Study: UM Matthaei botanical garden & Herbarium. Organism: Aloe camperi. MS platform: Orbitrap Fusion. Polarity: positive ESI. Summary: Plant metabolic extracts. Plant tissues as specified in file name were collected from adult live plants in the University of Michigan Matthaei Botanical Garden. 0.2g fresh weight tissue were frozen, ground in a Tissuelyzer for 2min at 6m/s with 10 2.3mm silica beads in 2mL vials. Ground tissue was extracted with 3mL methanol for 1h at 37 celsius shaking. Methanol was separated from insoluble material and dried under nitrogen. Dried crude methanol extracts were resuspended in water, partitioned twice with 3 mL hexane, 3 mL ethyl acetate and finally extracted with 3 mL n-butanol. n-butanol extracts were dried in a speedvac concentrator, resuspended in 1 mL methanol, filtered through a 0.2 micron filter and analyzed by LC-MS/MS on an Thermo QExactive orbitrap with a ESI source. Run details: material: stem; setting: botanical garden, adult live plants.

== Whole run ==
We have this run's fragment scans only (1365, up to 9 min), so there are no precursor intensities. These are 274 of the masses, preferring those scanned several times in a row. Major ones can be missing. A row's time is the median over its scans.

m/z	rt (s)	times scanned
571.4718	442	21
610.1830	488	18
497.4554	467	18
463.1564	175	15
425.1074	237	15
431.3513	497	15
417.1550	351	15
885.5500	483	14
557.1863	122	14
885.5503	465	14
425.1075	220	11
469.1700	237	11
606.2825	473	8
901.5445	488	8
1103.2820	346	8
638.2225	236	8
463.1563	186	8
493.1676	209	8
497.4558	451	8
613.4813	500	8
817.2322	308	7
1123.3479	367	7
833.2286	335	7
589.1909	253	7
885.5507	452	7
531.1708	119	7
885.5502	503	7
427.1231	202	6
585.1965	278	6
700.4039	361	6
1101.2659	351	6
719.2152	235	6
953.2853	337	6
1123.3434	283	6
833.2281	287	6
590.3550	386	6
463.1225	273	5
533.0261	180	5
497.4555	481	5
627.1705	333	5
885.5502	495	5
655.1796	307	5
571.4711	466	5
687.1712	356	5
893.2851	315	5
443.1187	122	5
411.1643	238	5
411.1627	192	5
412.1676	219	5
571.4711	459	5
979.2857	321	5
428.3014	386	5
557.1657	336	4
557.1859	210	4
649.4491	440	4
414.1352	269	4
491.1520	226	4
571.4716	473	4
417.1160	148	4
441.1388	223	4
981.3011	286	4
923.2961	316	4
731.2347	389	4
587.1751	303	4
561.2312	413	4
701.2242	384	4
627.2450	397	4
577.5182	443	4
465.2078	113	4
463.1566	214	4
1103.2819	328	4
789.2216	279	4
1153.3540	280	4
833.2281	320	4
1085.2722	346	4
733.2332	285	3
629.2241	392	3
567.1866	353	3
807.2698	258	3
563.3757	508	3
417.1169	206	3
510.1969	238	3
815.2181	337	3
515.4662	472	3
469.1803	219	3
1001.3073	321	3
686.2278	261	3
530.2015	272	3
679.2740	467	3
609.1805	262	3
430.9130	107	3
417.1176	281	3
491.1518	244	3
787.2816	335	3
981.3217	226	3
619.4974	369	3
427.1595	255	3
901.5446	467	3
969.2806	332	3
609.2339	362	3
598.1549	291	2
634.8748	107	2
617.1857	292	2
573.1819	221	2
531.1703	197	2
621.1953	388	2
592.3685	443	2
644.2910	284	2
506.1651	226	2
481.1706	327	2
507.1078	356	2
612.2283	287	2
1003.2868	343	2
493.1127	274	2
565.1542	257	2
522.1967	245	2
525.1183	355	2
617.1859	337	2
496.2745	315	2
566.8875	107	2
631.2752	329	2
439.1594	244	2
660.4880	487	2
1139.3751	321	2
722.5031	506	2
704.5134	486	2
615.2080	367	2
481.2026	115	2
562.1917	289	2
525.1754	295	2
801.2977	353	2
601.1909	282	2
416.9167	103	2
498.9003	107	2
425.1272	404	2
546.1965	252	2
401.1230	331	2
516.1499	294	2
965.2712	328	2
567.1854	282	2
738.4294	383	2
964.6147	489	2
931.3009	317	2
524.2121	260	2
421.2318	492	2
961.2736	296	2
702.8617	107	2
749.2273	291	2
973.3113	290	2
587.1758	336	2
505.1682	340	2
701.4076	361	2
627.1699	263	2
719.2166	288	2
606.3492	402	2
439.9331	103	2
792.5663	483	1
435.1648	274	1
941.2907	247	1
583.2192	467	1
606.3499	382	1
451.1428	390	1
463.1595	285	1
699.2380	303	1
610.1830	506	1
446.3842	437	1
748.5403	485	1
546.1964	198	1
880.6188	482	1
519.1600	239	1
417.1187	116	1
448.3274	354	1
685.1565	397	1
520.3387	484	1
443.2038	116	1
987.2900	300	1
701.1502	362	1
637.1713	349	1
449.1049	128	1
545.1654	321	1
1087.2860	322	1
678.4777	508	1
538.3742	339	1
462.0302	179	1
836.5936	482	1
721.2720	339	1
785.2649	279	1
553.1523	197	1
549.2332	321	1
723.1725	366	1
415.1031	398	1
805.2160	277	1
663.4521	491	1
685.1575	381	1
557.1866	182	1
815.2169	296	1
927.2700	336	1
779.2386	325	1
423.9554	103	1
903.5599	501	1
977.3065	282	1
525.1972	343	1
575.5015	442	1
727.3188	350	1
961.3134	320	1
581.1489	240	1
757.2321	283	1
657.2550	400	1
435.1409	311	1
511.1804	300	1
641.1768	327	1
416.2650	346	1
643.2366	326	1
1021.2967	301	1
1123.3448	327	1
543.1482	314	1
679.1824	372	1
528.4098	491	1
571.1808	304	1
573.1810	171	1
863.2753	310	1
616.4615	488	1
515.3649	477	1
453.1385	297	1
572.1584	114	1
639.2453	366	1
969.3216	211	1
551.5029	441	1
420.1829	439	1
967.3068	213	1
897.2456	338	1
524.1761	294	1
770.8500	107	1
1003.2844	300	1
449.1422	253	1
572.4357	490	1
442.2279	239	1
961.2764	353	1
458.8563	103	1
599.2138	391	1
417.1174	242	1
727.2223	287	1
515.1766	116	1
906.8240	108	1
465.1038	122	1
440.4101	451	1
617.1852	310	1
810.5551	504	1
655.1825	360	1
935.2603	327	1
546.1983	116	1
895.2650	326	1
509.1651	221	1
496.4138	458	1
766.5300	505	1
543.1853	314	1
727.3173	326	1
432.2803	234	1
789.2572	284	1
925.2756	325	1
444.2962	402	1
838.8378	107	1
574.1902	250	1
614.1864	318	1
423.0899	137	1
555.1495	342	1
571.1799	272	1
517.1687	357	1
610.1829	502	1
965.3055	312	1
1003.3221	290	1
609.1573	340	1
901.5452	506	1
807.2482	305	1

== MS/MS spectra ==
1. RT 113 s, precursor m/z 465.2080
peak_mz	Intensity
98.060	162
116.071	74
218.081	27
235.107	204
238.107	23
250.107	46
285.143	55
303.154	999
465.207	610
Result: [M+H]+ of C19H32N2O11; a weak lead is COC1=C(NC(CCC(N)=O)COC2OC(CO)C(O)C(O)C2O)CC(O)(CO)CC1=O or something close to it. Confidence 0.51.
Chance of each structure for C19H32N2O11 [M+H]+: COC1=C(NC(CCC(N)=O)COC2OC(CO)C(O)C(O)C2O)CC(O)(CO)CC1=O (0.26); COC1=C(NC(CCC(N)=O)COC2C(CO)OC(O)C(O)C2O)CC(O)(CO)CC1=O (0.13); none of these (0.61)
Peak assignments: m/z 465.207 C19H33N2O11+ precursor; m/z 303.154 C13H23N2O6+; m/z 285.143 C13H21N2O5+; m/z 250.107 C13H16NO4+; m/z 235.107 C12H15N2O3+; m/z 116.071 C5H10NO2+; m/z 98.060 C5H8NO+

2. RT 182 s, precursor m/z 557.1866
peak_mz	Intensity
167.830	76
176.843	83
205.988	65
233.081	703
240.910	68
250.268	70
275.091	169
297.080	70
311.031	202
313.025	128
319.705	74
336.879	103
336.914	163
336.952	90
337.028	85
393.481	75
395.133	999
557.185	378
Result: [M+Na]+ of C23H34O14; a weak lead is COc1cc(C=CCOC2OC(CO)C(O)C(O)C2O)cc(OC)c1OC1OC(CO)C(O)C(O)C1O or something close to it. A better scan would help confirm this. Confidence 0.51.
Peak assignments: m/z 557.185 C23H34NaO14+ precursor; m/z 395.133 C17H24NaO9+; m/z 297.080 C8H18NaO10+; m/z 233.081 C13H13O4+

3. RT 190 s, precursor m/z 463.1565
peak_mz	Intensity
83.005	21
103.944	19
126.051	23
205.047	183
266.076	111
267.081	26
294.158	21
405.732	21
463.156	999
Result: Tentatively COc1cc(C(O)C(CO)Oc2c(OC)cc(C(O)C(O)CO)cc2OC)ccc1O (C21H28O10, [M+Na]+). A better scan would help confirm this. Confidence 0.58.
Chance of each structure for C21H28O10 [M+Na]+: COc1cc(C(O)C(CO)Oc2c(OC)cc(C(O)C(O)CO)cc2OC)ccc1O (0.58); none of these (0.42)
Peak assignments: m/z 463.156 C21H28NaO10+ precursor; m/z 266.076 C11H15NaO6+•; m/z 205.047 C9H10NaO4+

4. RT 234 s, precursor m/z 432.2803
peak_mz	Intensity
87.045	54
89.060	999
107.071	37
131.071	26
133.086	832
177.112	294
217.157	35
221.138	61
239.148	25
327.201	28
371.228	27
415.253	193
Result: Likely Nonaethylene glycol, OCCOCCOCCOCCOCCOCCOCCOCCOCCO (C18H38O10, [M+NH4]+). Confidence 0.88. Class: Organooxygen compounds.
Chance of each structure for C18H38O10 [M+NH4]+: Nonaethylene glycol, OCCOCCOCCOCCOCCOCCOCCOCCOCCO (0.88); none of these (0.12)
Peak assignments: m/z 415.253 C18H39O10+; m/z 221.138 C10H21O5+ from *CCOCCOCCOCCOCCO; m/z 177.112 C8H17O4+ from *CCOCCOCCOCCO; m/z 133.086 C6H13O3+ from *CCOCCOCCO; m/z 89.060 C4H9O2+ from *CCOCCO; m/z 87.045 C4H7O2+

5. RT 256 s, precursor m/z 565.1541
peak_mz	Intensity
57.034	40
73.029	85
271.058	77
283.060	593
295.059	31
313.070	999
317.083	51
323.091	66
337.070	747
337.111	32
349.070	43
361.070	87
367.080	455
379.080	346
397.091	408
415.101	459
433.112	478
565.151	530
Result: Isovitexin 2''-O-arabinoside, C26H28O14, [M+H]+, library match (level 2). SMILES C1(CO)OC(c2c(O)cc3oc(-c4ccc(O)cc4)cc(=O)c3c2O)C(OC2OCC(O)C(O)C2O)C(O)C1O Stereochemistry is not determined.
Peak assignments: m/z 565.151 C26H29O14+ precursor; m/z 433.112 C21H21O10+; m/z 415.101 C21H19O9+; m/z 397.091 C21H17O8+; m/z 367.080 C20H15O7+; m/z 337.070 C19H13O6+; m/z 323.091 C19H15O5+; m/z 313.070 C17H13O6+; m/z 295.059 C17H11O5+; m/z 283.060 C16H11O5+; m/z 73.029 C3H5O2+; m/z 57.034 C3H5O+

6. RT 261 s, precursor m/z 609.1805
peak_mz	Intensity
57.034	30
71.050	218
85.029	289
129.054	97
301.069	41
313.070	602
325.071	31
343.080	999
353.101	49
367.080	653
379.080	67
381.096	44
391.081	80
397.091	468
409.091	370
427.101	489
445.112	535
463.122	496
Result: [M+H]+ of C28H32O15; a weak lead is COc1cc(-c2cc(=O)c3c(O)c(C4OC(CO)C(O)C(O)C4OC4OC(C)C(O)C(O)C4O)c(O)cc3o2)ccc1O or something close to it. Confidence 0.53.
Chance of each structure for C28H32O15 [M+H]+: COc1cc(-c2cc(=O)c3c(O)c(C4OC(CO)C(O)C(O)C4OC4OC(C)C(O)C(O)C4O)c(O)cc3o2)ccc1O (0.08); COc1ccc(-c2cc(=O)c3c(O)c(C4OC(CO)C(O)C(O)C4OC4OC(C)C(O)C(O)C4O)c(O)cc3o2)cc1O (in silico) (0.05); COc1cc2oc(-c3ccc(O)c(O)c3)cc(=O)c2c(O)c1C1OC(CO)C(O)C(O)C1OC1OC(C)C(O)C(O)C1O (0.03); none of these (0.84)
Peak assignments: m/z 463.122 C22H23O11+; m/z 445.112 C22H21O10+; m/z 427.101 C22H19O9+; m/z 397.091 C21H17O8+; m/z 381.096 C21H17O7+; m/z 367.080 C20H15O7+; m/z 353.101 C20H17O6+; m/z 343.080 C18H15O7+; m/z 313.070 C17H13O6+; m/z 129.054 C6H9O3+; m/z 85.029 C4H5O2+; m/z 71.050 C4H7O+

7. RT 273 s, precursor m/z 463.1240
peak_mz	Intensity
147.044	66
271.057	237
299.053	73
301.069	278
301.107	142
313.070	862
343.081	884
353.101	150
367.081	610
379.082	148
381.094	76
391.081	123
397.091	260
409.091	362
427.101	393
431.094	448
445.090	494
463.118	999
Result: Level 3: C22H22O11 | [M+H]+ | Swertiajaponin or isomer | C1(CO)OC(c2c(OC)cc3oc(-c4ccc(O)c(O)c4)cc(=O)c3c2O)C(O)C(O)C1O Could also be Isoscoparin (COc1cc(-c2cc(=O)c3c(O)c(C4OC(CO)C(O)C(O)C4O)c(O)cc3o2)ccc1O).
Peak assignments: m/z 427.101 C22H19O9+; m/z 409.091 C22H17O8+; m/z 397.091 C21H17O8+; m/z 391.081 C22H15O7+; m/z 379.082 C21H15O7+; m/z 367.081 C20H15O7+; m/z 353.101 C20H17O6+; m/z 343.081 C18H15O7+; m/z 313.070 C17H13O6+

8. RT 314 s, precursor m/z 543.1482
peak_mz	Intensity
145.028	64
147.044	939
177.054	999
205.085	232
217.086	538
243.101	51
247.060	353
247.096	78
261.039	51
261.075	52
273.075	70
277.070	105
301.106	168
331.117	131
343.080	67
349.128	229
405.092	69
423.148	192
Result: Tentatively 5-O-caffeoyl-4-O-sinapoylquinic acid, COc1cc(C=CC(=O)OC2C(O)CC(O)(C(=O)O)CC2OC(=O)C=Cc2ccc(O)c(O)c2)cc(OC)c1O (C27H28O13, [M+H-H2O]+). A better scan would help confirm this. Confidence 0.55.
Chance of each structure for C27H28O13 [M+H-H2O]+: 5-O-caffeoyl-4-O-sinapoylquinic acid, COc1cc(C=CC(=O)OC2C(O)CC(O)(C(=O)O)CC2OC(=O)C=Cc2ccc(O)c(O)c2)cc(OC)c1O (0.55); COc1cc(C=CC(=O)OC2(C(=O)O)CC(O)C(O)C(OC(=O)C=Cc3ccc(O)c(O)c3)C2)cc(OC)c1O (0.04); COc1cc(C=CC(=O)OC2CC(O)(C(=O)O)CC(O)C2OC(=O)C=Cc2ccc(O)c(O)c2)cc(OC)c1O (in silico) (0.03); none of these (0.38)
Peak assignments: m/z 349.128 C18H21O7+; m/z 343.080 C18H15O7+; m/z 331.117 C18H19O6+; m/z 301.106 C17H17O5+; m/z 277.070 C14H13O6+; m/z 273.075 C15H13O5+; m/z 261.075 C14H13O5+; m/z 261.039 C13H9O6+; m/z 247.096 C14H15O4+; m/z 247.060 C13H11O5+; m/z 243.101 C15H15O3+; m/z 217.086 C13H13O3+; m/z 205.085 C12H13O3+; m/z 177.054 C10H9O3+; m/z 147.044 C9H7O2+; m/z 145.028 C9H5O2+

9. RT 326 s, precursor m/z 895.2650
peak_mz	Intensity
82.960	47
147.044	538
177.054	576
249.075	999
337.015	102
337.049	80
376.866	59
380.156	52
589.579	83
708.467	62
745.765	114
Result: [M+H]+ of C44H46O20; a weak lead is Smilaside f, COc1cc(C=CC(=O)OCC2OC(COC(=O)C=Cc3ccc(O)cc3)(OC3OC(COC(C)=O)C(O)C(O)C3OC(C)=O)C(OC(=O)C=Cc3ccc(O)cc3)C2O)ccc1O or something close to it. Confidence 0.51.
Chance of each structure for C44H46O20 [M+H]+: Smilaside f, COc1cc(C=CC(=O)OCC2OC(COC(=O)C=Cc3ccc(O)cc3)(OC3OC(COC(C)=O)C(O)C(O)C3OC(C)=O)C(OC(=O)C=Cc3ccc(O)cc3)C2O)ccc1O (0.20); COc1cc(C=CC(=O)OCC2OC(OC3(COC(C)=O)OC(COC(=O)C=Cc4ccc(O)cc4)C(O)C3OC(=O)C=Cc3ccc(O)cc3)C(OC(C)=O)C(O)C2O)ccc1O (0.07); COc1cc(-c2c(C)cc(OC3OC(CO)C(O)C(OC(=O)C=Cc4ccc(O)c(OC)c4)C3O)cc2OC2OC(CO)C(O)C(O)C2OC(=O)C=Cc2ccc(O)cc2)oc(=O)c1 (in silico) (0.03); none of these (0.70)
Peak assignments: m/z 249.075 C13H13O5+; m/z 177.054 C10H9O3+; m/z 147.044 C9H7O2+

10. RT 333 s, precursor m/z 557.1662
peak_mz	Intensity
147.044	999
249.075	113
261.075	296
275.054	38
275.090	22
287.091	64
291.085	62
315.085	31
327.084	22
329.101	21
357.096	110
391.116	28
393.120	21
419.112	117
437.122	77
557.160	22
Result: [M+H]+ of C28H28O12; a weak lead is Aloenin-2'-p-coumaroyl ester, COc1cc(-c2c(C)cc(O)cc2OC2OC(CO)C(O)C(O)C2OC(=O)C=Cc2ccc(O)cc2)oc(=O)c1 or something close to it. A better scan would help confirm this. Confidence 0.58.
Peak assignments: m/z 557.160 C28H29O12+ precursor; m/z 437.122 C24H21O8+; m/z 419.112 C24H19O7+; m/z 357.096 C19H17O7+; m/z 287.091 C16H15O5+; m/z 261.075 C14H13O5+; m/z 249.075 C13H13O5+; m/z 147.044 C9H7O2+

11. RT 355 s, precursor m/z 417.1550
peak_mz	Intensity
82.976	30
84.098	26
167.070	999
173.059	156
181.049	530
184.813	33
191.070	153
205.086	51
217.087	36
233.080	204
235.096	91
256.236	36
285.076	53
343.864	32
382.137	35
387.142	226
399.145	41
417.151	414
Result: Tentatively Ciwujiatone, COc1cc(C(=O)C2COC(c3cc(OC)c(O)c(OC)c3)C2CO)cc(OC)c1O (C22H26O9, [M+H-H2O]+). Confidence 0.59.
Chance of each structure for C22H26O9 [M+H-H2O]+: Ciwujiatone, COc1cc(C(=O)C2COC(c3cc(OC)c(O)c(OC)c3)C2CO)cc(OC)c1O (0.59); COc1cc(C2OCC3C2COC3(O)c2cc(OC)c(O)c(OC)c2)cc(OC)c1O (in silico) (0.03); none of these (0.38)
Peak assignments: m/z 417.151 C22H25O8+ precursor; m/z 399.145 C22H23O7+; m/z 285.076 C16H13O5+; m/z 235.096 C13H15O4+; m/z 233.080 C13H13O4+; m/z 205.086 C12H13O3+; m/z 191.070 C11H11O3+; m/z 181.049 C9H9O4+; m/z 173.059 C11H9O2+; m/z 167.070 C9H11O3+

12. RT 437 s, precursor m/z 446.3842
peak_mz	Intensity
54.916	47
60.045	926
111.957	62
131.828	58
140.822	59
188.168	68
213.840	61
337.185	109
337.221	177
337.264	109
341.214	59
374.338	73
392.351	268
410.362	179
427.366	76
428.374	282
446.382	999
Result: A weak lead: Cer 25:0;O4, C25H51NO5, [M+H]+. Confidence 0.58.
Peak assignments: m/z 446.382 C25H52NO5+ precursor; m/z 428.374 C25H50NO4+; m/z 410.362 C25H48NO3+; m/z 392.351 C25H46NO2+; m/z 60.045 C2H6NO+

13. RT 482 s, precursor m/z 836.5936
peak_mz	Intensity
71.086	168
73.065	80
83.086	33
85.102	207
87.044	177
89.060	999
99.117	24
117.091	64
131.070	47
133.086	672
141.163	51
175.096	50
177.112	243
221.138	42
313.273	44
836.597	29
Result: [M+NH4]+ of C40H82O16; a weak lead is CCCCCCCCCCOCCOCCOCCOCCOCCOCCOCCOCCOCCOCCOCCOCCOCCOCCOCCO or something close to it. Confidence 0.52. Class: Organooxygen compounds.
Chance of each structure for C40H82O16 [M+NH4]+: CCCCCCCCCCOCCOCCOCCOCCOCCOCCOCCOCCOCCOCCOCCOCCOCCOCCOCCO (0.43); none of these (0.57)
Peak assignments: m/z 836.597 C40H86NO16+ precursor; m/z 313.273 C19H37O3+; m/z 221.138 C10H21O5+; m/z 177.112 C8H17O4+; m/z 175.096 C8H15O4+; m/z 141.163 C10H21+; m/z 133.086 C6H13O3+; m/z 131.070 C6H11O3+; m/z 117.091 C6H13O2+; m/z 89.060 C4H9O2+; m/z 87.044 C4H7O2+; m/z 85.102 C6H13+; m/z 73.065 C4H9O+; m/z 71.086 C5H11+

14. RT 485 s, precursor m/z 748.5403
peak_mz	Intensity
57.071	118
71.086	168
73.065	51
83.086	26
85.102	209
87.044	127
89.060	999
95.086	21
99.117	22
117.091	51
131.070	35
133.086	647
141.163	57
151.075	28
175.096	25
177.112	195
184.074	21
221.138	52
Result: [M+NH4]+ of C36H74O14; a weak lead is CCCCCCCCCCOCCOCCOCCOCCOCCOCCOCCOCCOCCOCCOCCOCCOCCO or something close to it. Confidence 0.60. Class: Organooxygen compounds.
Peak assignments: m/z 221.138 C10H21O5+; m/z 177.112 C8H17O4+; m/z 141.163 C10H21+; m/z 133.086 C6H13O3+; m/z 117.091 C6H13O2+; m/z 89.060 C4H9O2+; m/z 87.044 C4H7O2+; m/z 85.102 C6H13+; m/z 73.065 C4H9O+; m/z 71.086 C5H11+; m/z 57.071 C4H9+

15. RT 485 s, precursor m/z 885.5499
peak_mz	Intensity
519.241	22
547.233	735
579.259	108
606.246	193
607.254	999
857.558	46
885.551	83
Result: [M+H]+ of C55H72N4O6; a weak lead is Pheophytin-b, C=Cc1c(C)c2cc3nc(c4c5[nH]c(cc6nc(cc1[nH]2)C(C=O)=C6CC)c(C)c5C(=O)C4C(=O)OC)C(CCC(=O)OCC=C(C)CCCC(C)CCCC(C)CCCC(C)C)C3C or something close to it. Confidence 0.67.
Peak assignments: m/z 885.551 C55H73N4O6+ precursor; m/z 857.558 C54H73N4O5+; m/z 607.254 C35H35N4O6+; m/z 606.246 C35H34N4O6+•; m/z 579.259 C34H35N4O5+; m/z 547.233 C33H31N4O4+

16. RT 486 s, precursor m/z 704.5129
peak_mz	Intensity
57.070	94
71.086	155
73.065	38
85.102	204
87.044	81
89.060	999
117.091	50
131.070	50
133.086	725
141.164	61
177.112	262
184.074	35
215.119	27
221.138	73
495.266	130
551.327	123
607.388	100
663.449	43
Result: [M+NH4]+ of C34H70O13; a weak lead is CCCCCCCCCCOCCOCCOCCOCCOCCOCCOCCOCCOCCOCCOCCOCCO or something close to it. Confidence 0.56.
Peak assignments: m/z 221.138 C10H21O5+; m/z 177.112 C8H17O4+; m/z 141.164 C10H21+; m/z 133.086 C6H13O3+; m/z 131.070 C6H11O3+; m/z 117.091 C6H13O2+; m/z 89.060 C4H9O2+; m/z 87.044 C4H7O2+; m/z 85.102 C6H13+; m/z 71.086 C5H11+; m/z 57.070 C4H9+

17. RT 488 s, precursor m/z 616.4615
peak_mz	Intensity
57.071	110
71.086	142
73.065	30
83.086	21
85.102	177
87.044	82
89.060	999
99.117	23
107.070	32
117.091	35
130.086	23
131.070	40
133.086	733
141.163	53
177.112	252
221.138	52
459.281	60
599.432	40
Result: [M+NH4]+ of C30H62O11; a weak lead is CCCCCCCCCCOCCOCCOCCOCCOCCOCCOCCOCCOCCOCCO or something close to it. Confidence 0.53.
Chance of each structure for C30H62O11 [M+NH4]+: CCCCCCCCCCOCCOCCOCCOCCOCCOCCOCCOCCOCCOCCO (0.28); none of these (0.72)
Peak assignments: m/z 459.281 C20H43O11+; m/z 221.138 C10H21O5+; m/z 177.112 C8H17O4+; m/z 141.163 C10H21+; m/z 133.086 C6H13O3+; m/z 89.060 C4H9O2+; m/z 87.044 C4H7O2+; m/z 85.102 C6H13+; m/z 71.086 C5H11+; m/z 57.071 C4H9+

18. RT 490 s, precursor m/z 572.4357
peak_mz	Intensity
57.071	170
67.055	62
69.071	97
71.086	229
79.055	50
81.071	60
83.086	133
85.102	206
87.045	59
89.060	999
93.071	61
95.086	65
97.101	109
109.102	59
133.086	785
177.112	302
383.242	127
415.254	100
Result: [M+NH4]+ of C28H58O10; a weak lead is CCCCCCCCCCOCCOCCOCCOCCOCCOCCOCCOCCOCCO or something close to it. Confidence 0.51.
Peak assignments: m/z 415.254 C18H39O10+; m/z 177.112 C8H17O4+; m/z 133.086 C6H13O3+; m/z 109.102 C8H13+; m/z 97.101 C7H13+; m/z 95.086 C7H11+; m/z 93.071 C7H9+; m/z 89.060 C4H9O2+; m/z 87.045 C4H7O2+; m/z 85.102 C6H13+; m/z 83.086 C6H11+; m/z 81.071 C6H9+; m/z 79.055 C6H7+; m/z 71.086 C5H11+; m/z 69.071 C5H9+; m/z 67.055 C5H7+; m/z 57.071 C4H9+

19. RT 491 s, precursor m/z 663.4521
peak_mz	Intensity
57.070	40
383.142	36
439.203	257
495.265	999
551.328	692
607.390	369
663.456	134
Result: Tris(2,4-di-tert-butylphenyl)phosphate, C42H63O4P, [M+H]+, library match (level 2). SMILES CC(C)(C)c1ccc(OP(=O)(Oc2ccc(C(C)(C)C)cc2C(C)(C)C)Oc2ccc(C(C)(C)C)cc2C(C)(C)C)c(C(C)(C)C)c1.
Peak assignments: m/z 663.456 C42H64O4P+ precursor; m/z 607.390 C38H56O4P+; m/z 551.328 C34H48O4P+; m/z 495.265 C30H40O4P+; m/z 439.203 C26H32O4P+; m/z 383.142 C22H24O4P+

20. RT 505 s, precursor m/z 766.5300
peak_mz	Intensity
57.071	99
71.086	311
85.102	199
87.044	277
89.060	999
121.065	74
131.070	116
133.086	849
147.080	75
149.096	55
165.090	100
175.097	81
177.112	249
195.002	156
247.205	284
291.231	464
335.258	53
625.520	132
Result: [M+NH4]+ of C39H72O13; a weak lead is CCCCCCCCCc1ccc(OCCOCCOCCOCCOCCOCCOCCOCCOCCOCCOCCOCCO)cc1 or something close to it. Confidence 0.52.
Chance of each structure for C39H72O13 [M+NH4]+: CCCCCCCCCc1ccc(OCCOCCOCCOCCOCCOCCOCCOCCOCCOCCOCCOCCO)cc1 (0.33); CCCCCCC(C)(C)c1ccc(OCCOCCOCCOCCOCCOCCOCCOCCOCCOCCOCCOCCO)cc1 (0.04); none of these (0.63)
Peak assignments: m/z 335.258 C21H35O3+; m/z 291.231 C19H31O2+; m/z 247.205 C17H27O+; m/z 177.112 C8H17O4+; m/z 175.097 C8H15O4+; m/z 149.096 C10H13O+; m/z 147.080 C10H11O+; m/z 133.086 C6H13O3+; m/z 131.070 C6H11O3+; m/z 121.065 C8H9O+; m/z 89.060 C4H9O2+; m/z 87.044 C4H7O2+; m/z 85.102 C6H13+; m/z 71.086 C5H11+; m/z 57.071 C4H9+

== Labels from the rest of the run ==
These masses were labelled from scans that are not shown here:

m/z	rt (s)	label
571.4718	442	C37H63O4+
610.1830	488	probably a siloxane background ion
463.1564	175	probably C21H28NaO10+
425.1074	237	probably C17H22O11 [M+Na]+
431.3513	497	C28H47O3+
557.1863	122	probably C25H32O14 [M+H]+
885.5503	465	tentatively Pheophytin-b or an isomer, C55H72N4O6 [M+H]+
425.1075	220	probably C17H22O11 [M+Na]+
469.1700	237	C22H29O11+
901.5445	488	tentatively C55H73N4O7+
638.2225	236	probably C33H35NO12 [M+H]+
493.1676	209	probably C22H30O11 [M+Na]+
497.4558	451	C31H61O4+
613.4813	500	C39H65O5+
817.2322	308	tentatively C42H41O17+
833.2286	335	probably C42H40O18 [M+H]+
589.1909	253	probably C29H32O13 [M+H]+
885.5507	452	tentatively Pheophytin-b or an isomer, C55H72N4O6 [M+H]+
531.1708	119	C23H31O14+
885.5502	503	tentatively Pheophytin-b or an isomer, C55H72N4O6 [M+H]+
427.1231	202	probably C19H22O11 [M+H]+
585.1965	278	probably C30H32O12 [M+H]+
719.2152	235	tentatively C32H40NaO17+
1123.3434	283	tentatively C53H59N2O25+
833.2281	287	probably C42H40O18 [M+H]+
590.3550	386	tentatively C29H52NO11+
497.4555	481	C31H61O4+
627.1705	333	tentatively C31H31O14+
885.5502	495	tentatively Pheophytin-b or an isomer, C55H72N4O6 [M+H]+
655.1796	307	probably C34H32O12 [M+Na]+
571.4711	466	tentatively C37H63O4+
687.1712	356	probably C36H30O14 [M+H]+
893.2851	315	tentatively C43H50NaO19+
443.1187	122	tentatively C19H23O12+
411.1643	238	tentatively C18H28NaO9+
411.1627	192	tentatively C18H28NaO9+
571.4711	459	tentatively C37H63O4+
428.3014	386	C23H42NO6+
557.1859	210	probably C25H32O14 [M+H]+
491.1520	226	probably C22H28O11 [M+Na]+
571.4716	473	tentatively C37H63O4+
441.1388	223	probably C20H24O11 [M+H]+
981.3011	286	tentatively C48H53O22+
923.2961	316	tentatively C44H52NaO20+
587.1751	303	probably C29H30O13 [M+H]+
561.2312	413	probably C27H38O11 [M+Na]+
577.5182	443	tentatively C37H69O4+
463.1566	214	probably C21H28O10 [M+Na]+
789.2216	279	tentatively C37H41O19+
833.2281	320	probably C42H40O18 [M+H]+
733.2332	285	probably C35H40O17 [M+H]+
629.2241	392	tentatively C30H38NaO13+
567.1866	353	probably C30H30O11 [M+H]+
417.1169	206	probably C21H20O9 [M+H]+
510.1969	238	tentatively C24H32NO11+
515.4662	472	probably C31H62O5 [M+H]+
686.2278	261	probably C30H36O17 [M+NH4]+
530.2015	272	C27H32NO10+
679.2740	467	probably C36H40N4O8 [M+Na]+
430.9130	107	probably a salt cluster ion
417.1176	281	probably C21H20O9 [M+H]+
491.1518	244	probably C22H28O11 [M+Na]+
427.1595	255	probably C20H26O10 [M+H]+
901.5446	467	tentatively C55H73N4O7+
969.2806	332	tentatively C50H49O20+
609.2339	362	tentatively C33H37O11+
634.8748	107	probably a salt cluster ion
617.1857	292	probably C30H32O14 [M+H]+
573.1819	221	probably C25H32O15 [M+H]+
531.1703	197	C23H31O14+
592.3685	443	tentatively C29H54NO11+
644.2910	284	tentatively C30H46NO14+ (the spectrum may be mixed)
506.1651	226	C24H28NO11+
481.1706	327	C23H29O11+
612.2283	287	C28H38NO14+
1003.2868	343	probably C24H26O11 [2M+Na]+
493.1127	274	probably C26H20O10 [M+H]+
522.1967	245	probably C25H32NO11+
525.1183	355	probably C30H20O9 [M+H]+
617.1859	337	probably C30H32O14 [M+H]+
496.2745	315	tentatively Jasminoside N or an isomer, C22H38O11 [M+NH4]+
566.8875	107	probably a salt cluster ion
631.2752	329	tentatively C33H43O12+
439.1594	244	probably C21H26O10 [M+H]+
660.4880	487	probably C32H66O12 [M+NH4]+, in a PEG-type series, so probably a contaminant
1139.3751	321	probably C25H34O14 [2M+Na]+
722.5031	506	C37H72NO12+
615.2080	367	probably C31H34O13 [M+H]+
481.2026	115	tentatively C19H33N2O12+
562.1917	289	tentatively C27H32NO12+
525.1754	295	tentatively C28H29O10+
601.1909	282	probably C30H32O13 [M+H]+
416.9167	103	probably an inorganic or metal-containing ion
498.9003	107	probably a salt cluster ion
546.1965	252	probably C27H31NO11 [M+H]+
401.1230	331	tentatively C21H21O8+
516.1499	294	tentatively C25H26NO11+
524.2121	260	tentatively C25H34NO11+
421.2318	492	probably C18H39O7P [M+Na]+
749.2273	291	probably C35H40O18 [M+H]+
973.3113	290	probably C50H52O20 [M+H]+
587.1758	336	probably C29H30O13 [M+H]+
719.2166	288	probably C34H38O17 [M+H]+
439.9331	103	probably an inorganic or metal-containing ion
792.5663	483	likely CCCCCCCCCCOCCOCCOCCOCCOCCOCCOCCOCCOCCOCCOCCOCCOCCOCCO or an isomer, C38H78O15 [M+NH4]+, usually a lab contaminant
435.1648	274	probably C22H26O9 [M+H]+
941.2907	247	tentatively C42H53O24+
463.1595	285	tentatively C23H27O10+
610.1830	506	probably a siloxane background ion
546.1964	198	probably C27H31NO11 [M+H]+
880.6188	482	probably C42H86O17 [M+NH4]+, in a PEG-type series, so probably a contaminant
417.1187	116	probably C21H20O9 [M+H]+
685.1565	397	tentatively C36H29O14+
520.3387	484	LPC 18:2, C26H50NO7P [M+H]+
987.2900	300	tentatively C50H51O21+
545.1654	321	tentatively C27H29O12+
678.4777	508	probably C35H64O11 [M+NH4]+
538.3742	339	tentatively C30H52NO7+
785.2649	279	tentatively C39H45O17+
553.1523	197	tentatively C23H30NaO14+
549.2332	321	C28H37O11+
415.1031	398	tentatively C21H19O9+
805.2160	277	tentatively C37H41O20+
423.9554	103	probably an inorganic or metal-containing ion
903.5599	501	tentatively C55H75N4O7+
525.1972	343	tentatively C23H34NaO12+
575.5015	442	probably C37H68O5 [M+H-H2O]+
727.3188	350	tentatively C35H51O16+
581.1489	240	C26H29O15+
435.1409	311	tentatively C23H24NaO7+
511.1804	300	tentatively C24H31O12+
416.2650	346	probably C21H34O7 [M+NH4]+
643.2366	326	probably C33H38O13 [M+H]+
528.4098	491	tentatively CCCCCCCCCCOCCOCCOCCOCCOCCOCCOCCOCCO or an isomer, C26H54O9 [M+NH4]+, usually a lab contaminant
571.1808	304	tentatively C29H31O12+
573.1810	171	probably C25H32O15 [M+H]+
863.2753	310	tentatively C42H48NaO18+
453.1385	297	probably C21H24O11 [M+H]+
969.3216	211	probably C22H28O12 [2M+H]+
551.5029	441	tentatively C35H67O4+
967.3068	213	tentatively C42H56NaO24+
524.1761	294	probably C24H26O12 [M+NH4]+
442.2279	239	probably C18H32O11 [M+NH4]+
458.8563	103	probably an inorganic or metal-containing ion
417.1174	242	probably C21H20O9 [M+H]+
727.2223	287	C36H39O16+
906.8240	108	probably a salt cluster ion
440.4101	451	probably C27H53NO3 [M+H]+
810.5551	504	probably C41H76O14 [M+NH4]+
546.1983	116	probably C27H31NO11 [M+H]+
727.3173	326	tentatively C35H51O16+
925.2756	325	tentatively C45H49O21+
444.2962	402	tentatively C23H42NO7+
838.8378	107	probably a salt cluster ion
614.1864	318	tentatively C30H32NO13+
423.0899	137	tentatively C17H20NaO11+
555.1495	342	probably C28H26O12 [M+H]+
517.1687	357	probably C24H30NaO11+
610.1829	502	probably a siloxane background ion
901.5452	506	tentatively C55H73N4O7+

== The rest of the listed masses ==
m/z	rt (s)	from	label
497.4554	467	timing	probably [M+H-H2O]+ of the molecule that gives 515.4662 (C31H62O5)
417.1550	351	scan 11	tentatively Ciwujiatone, C22H26O9 [M+H-H2O]+
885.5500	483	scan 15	tentatively Pheophytin-b or an isomer, C55H72N4O6 [M+H]+
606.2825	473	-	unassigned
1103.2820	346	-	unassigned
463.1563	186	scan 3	tentatively COc1cc(C(O)C(CO)Oc2c(OC)cc(C(O)C(O)CO)cc2OC)ccc1O, C21H28O10 [M+Na]+
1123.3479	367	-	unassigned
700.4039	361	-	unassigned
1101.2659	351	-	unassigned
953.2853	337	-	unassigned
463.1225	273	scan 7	tentatively Swertiajaponin or an isomer, C22H22O11 [M+H]+
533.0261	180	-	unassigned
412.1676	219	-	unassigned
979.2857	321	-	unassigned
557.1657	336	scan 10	tentatively Aloenin-2'-p-coumaroyl ester or an isomer, C28H28O12 [M+H]+
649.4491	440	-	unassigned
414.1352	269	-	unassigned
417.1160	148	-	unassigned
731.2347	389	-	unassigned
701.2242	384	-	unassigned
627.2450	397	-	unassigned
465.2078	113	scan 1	tentatively COC1=C(NC(CCC(N)=O)COC2OC(CO)C(O)C(O)C2O)CC(O)(CO)CC1=O or an isomer, C19H32N2O11 [M+H]+
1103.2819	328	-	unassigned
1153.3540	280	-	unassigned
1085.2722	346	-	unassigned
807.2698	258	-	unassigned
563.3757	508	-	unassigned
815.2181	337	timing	probably [M+H-H2O]+ of the molecule that gives 833.2286 (C42H40O18)
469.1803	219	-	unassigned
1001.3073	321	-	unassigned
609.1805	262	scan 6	tentatively COc1cc(-c2cc(=O)c3c(O)c(C4OC(CO)C(O)C(O)C4OC4OC(C)C(O)C(O)C4O)c(O)cc3o2)ccc1O or an isomer, C28H32O15 [M+H]+
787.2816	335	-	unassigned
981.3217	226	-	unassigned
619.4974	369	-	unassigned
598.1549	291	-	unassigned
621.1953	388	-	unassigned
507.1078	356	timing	probably [M+H-H2O]+ of the molecule that gives 525.1183 (C30H20O9)
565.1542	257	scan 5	putatively Isovitexin 2''-O-arabinoside or an isomer, C26H28O14 [M+H]+
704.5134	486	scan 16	tentatively CCCCCCCCCCOCCOCCOCCOCCOCCOCCOCCOCCOCCOCCOCCOCCO or an isomer, C34H70O13 [M+NH4]+, usually a lab contaminant
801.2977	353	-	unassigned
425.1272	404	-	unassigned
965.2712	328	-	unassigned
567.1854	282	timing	probably [M+H-H2O]+ of the molecule that gives 585.1965 (C30H32O12)
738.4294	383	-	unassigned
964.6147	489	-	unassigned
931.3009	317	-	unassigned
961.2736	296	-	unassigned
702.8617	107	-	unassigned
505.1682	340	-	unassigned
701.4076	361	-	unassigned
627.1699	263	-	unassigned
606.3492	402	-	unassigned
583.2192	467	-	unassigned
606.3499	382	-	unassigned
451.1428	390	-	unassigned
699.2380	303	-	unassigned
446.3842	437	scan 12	tentatively Cer 25:0;O4, C25H51NO5 [M+H]+
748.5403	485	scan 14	tentatively CCCCCCCCCCOCCOCCOCCOCCOCCOCCOCCOCCOCCOCCOCCOCCOCCO or an isomer, C36H74O14 [M+NH4]+, usually a lab contaminant
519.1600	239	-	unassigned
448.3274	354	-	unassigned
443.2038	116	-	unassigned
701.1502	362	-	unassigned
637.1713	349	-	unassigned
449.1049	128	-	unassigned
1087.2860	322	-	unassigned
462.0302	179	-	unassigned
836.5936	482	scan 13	tentatively CCCCCCCCCCOCCOCCOCCOCCOCCOCCOCCOCCOCCOCCOCCOCCOCCOCCOCCO or an isomer, C40H82O16 [M+NH4]+, usually a lab contaminant
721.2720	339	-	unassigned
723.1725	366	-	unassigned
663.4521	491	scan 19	putatively Tris(2,4-di-tert-butylphenyl)phosphate, C42H63O4P [M+H]+, usually a lab contaminant
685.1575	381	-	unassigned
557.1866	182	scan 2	tentatively COc1cc(C=CCOC2OC(CO)C(O)C(O)C2O)cc(OC)c1OC1OC(CO)C(O)C(O)C1O or an isomer, C23H34O14 [M+Na]+
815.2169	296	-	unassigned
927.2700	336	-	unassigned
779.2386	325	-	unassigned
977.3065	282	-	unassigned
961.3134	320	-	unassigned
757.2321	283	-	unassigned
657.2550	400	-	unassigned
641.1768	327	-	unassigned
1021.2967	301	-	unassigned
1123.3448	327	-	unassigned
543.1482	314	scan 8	tentatively 5-O-caffeoyl-4-O-sinapoylquinic acid, C27H28O13 [M+H-H2O]+
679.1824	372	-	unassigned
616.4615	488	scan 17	tentatively CCCCCCCCCCOCCOCCOCCOCCOCCOCCOCCOCCOCCOCCO or an isomer, C30H62O11 [M+NH4]+, usually a lab contaminant
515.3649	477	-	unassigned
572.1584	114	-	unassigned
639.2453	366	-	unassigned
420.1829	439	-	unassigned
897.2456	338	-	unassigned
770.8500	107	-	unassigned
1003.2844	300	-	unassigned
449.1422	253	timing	probably [M+Na]+ of the molecule that gives 427.1595 (C20H26O10)
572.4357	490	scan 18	tentatively CCCCCCCCCCOCCOCCOCCOCCOCCOCCOCCOCCOCCO or an isomer, C28H58O10 [M+NH4]+, usually a lab contaminant
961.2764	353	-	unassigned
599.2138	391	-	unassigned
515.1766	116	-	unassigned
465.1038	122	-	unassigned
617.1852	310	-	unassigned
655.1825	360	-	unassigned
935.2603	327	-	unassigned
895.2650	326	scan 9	tentatively Smilaside f or an isomer, C44H46O20 [M+H]+
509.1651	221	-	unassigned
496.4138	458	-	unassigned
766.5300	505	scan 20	tentatively CCCCCCCCCc1ccc(OCCOCCOCCOCCOCCOCCOCCOCCOCCOCCOCCOCCO)cc1 or an isomer, C39H72O13 [M+NH4]+, usually a lab contaminant
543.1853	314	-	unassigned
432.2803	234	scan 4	likely Nonaethylene glycol, C18H38O10 [M+NH4]+, usually a lab contaminant
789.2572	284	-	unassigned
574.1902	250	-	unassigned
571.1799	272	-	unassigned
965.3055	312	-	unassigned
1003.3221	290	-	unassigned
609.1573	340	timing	probably [M+Na]+ of the molecule that gives 587.1758 (C29H30O13)
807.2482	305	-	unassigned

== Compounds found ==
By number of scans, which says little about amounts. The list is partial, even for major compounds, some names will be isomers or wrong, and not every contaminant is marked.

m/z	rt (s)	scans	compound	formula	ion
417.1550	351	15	tentatively Ciwujiatone	C22H26O9	[M+H-H2O]+
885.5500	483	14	tentatively Pheophytin-b or an isomer	C55H72N4O6	[M+H]+
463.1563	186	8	tentatively COc1cc(C(O)C(CO)Oc2c(OC)cc(C(O)C(O)CO)cc2OC)ccc1O	C21H28O10	[M+Na]+
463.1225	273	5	tentatively Swertiajaponin or an isomer	C22H22O11	[M+H]+
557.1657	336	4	tentatively Aloenin-2'-p-coumaroyl ester or an isomer	C28H28O12	[M+H]+
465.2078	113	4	tentatively COC1=C(NC(CCC(N)=O)COC2OC(CO)C(O)C(O)C2O)CC(O)(CO)CC1=O or an isomer	C19H32N2O11	[M+H]+
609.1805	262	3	tentatively COc1cc(-c2cc(=O)c3c(O)c(C4OC(CO)C(O)C(O)C4OC4OC(C)C(O)C(O)C4O)c(O)cc3o2)ccc1O or an isomer	C28H32O15	[M+H]+
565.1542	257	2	putatively Isovitexin 2''-O-arabinoside or an isomer	C26H28O14	[M+H]+
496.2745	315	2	tentatively Jasminoside N or an isomer	C22H38O11	[M+NH4]+
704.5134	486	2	tentatively CCCCCCCCCCOCCOCCOCCOCCOCCOCCOCCOCCOCCOCCOCCOCCO or an isomer, usually a lab contaminant	C34H70O13	[M+NH4]+
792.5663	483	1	likely CCCCCCCCCCOCCOCCOCCOCCOCCOCCOCCOCCOCCOCCOCCOCCOCCOCCO or an isomer, usually a lab contaminant	C38H78O15	[M+NH4]+
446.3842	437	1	tentatively Cer 25:0;O4	C25H51NO5	[M+H]+
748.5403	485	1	tentatively CCCCCCCCCCOCCOCCOCCOCCOCCOCCOCCOCCOCCOCCOCCOCCOCCO or an isomer, usually a lab contaminant	C36H74O14	[M+NH4]+
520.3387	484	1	LPC 18:2	C26H50NO7P	[M+H]+
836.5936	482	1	tentatively CCCCCCCCCCOCCOCCOCCOCCOCCOCCOCCOCCOCCOCCOCCOCCOCCOCCOCCO or an isomer, usually a lab contaminant	C40H82O16	[M+NH4]+
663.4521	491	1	putatively Tris(2,4-di-tert-butylphenyl)phosphate, usually a lab contaminant	C42H63O4P	[M+H]+
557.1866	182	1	tentatively COc1cc(C=CCOC2OC(CO)C(O)C(O)C2O)cc(OC)c1OC1OC(CO)C(O)C(O)C1O or an isomer	C23H34O14	[M+Na]+
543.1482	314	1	tentatively 5-O-caffeoyl-4-O-sinapoylquinic acid	C27H28O13	[M+H-H2O]+
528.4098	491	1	tentatively CCCCCCCCCCOCCOCCOCCOCCOCCOCCOCCOCCO or an isomer, usually a lab contaminant	C26H54O9	[M+NH4]+
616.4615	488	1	tentatively CCCCCCCCCCOCCOCCOCCOCCOCCOCCOCCOCCOCCOCCO or an isomer, usually a lab contaminant	C30H62O11	[M+NH4]+
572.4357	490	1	tentatively CCCCCCCCCCOCCOCCOCCOCCOCCOCCOCCOCCOCCO or an isomer, usually a lab contaminant	C28H58O10	[M+NH4]+
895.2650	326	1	tentatively Smilaside f or an isomer	C44H46O20	[M+H]+
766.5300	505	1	tentatively CCCCCCCCCc1ccc(OCCOCCOCCOCCOCCOCCOCCOCCOCCOCCOCCOCCO)cc1 or an isomer, usually a lab contaminant	C39H72O13	[M+NH4]+
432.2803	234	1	likely Nonaethylene glycol, usually a lab contaminant	C18H38O10	[M+NH4]+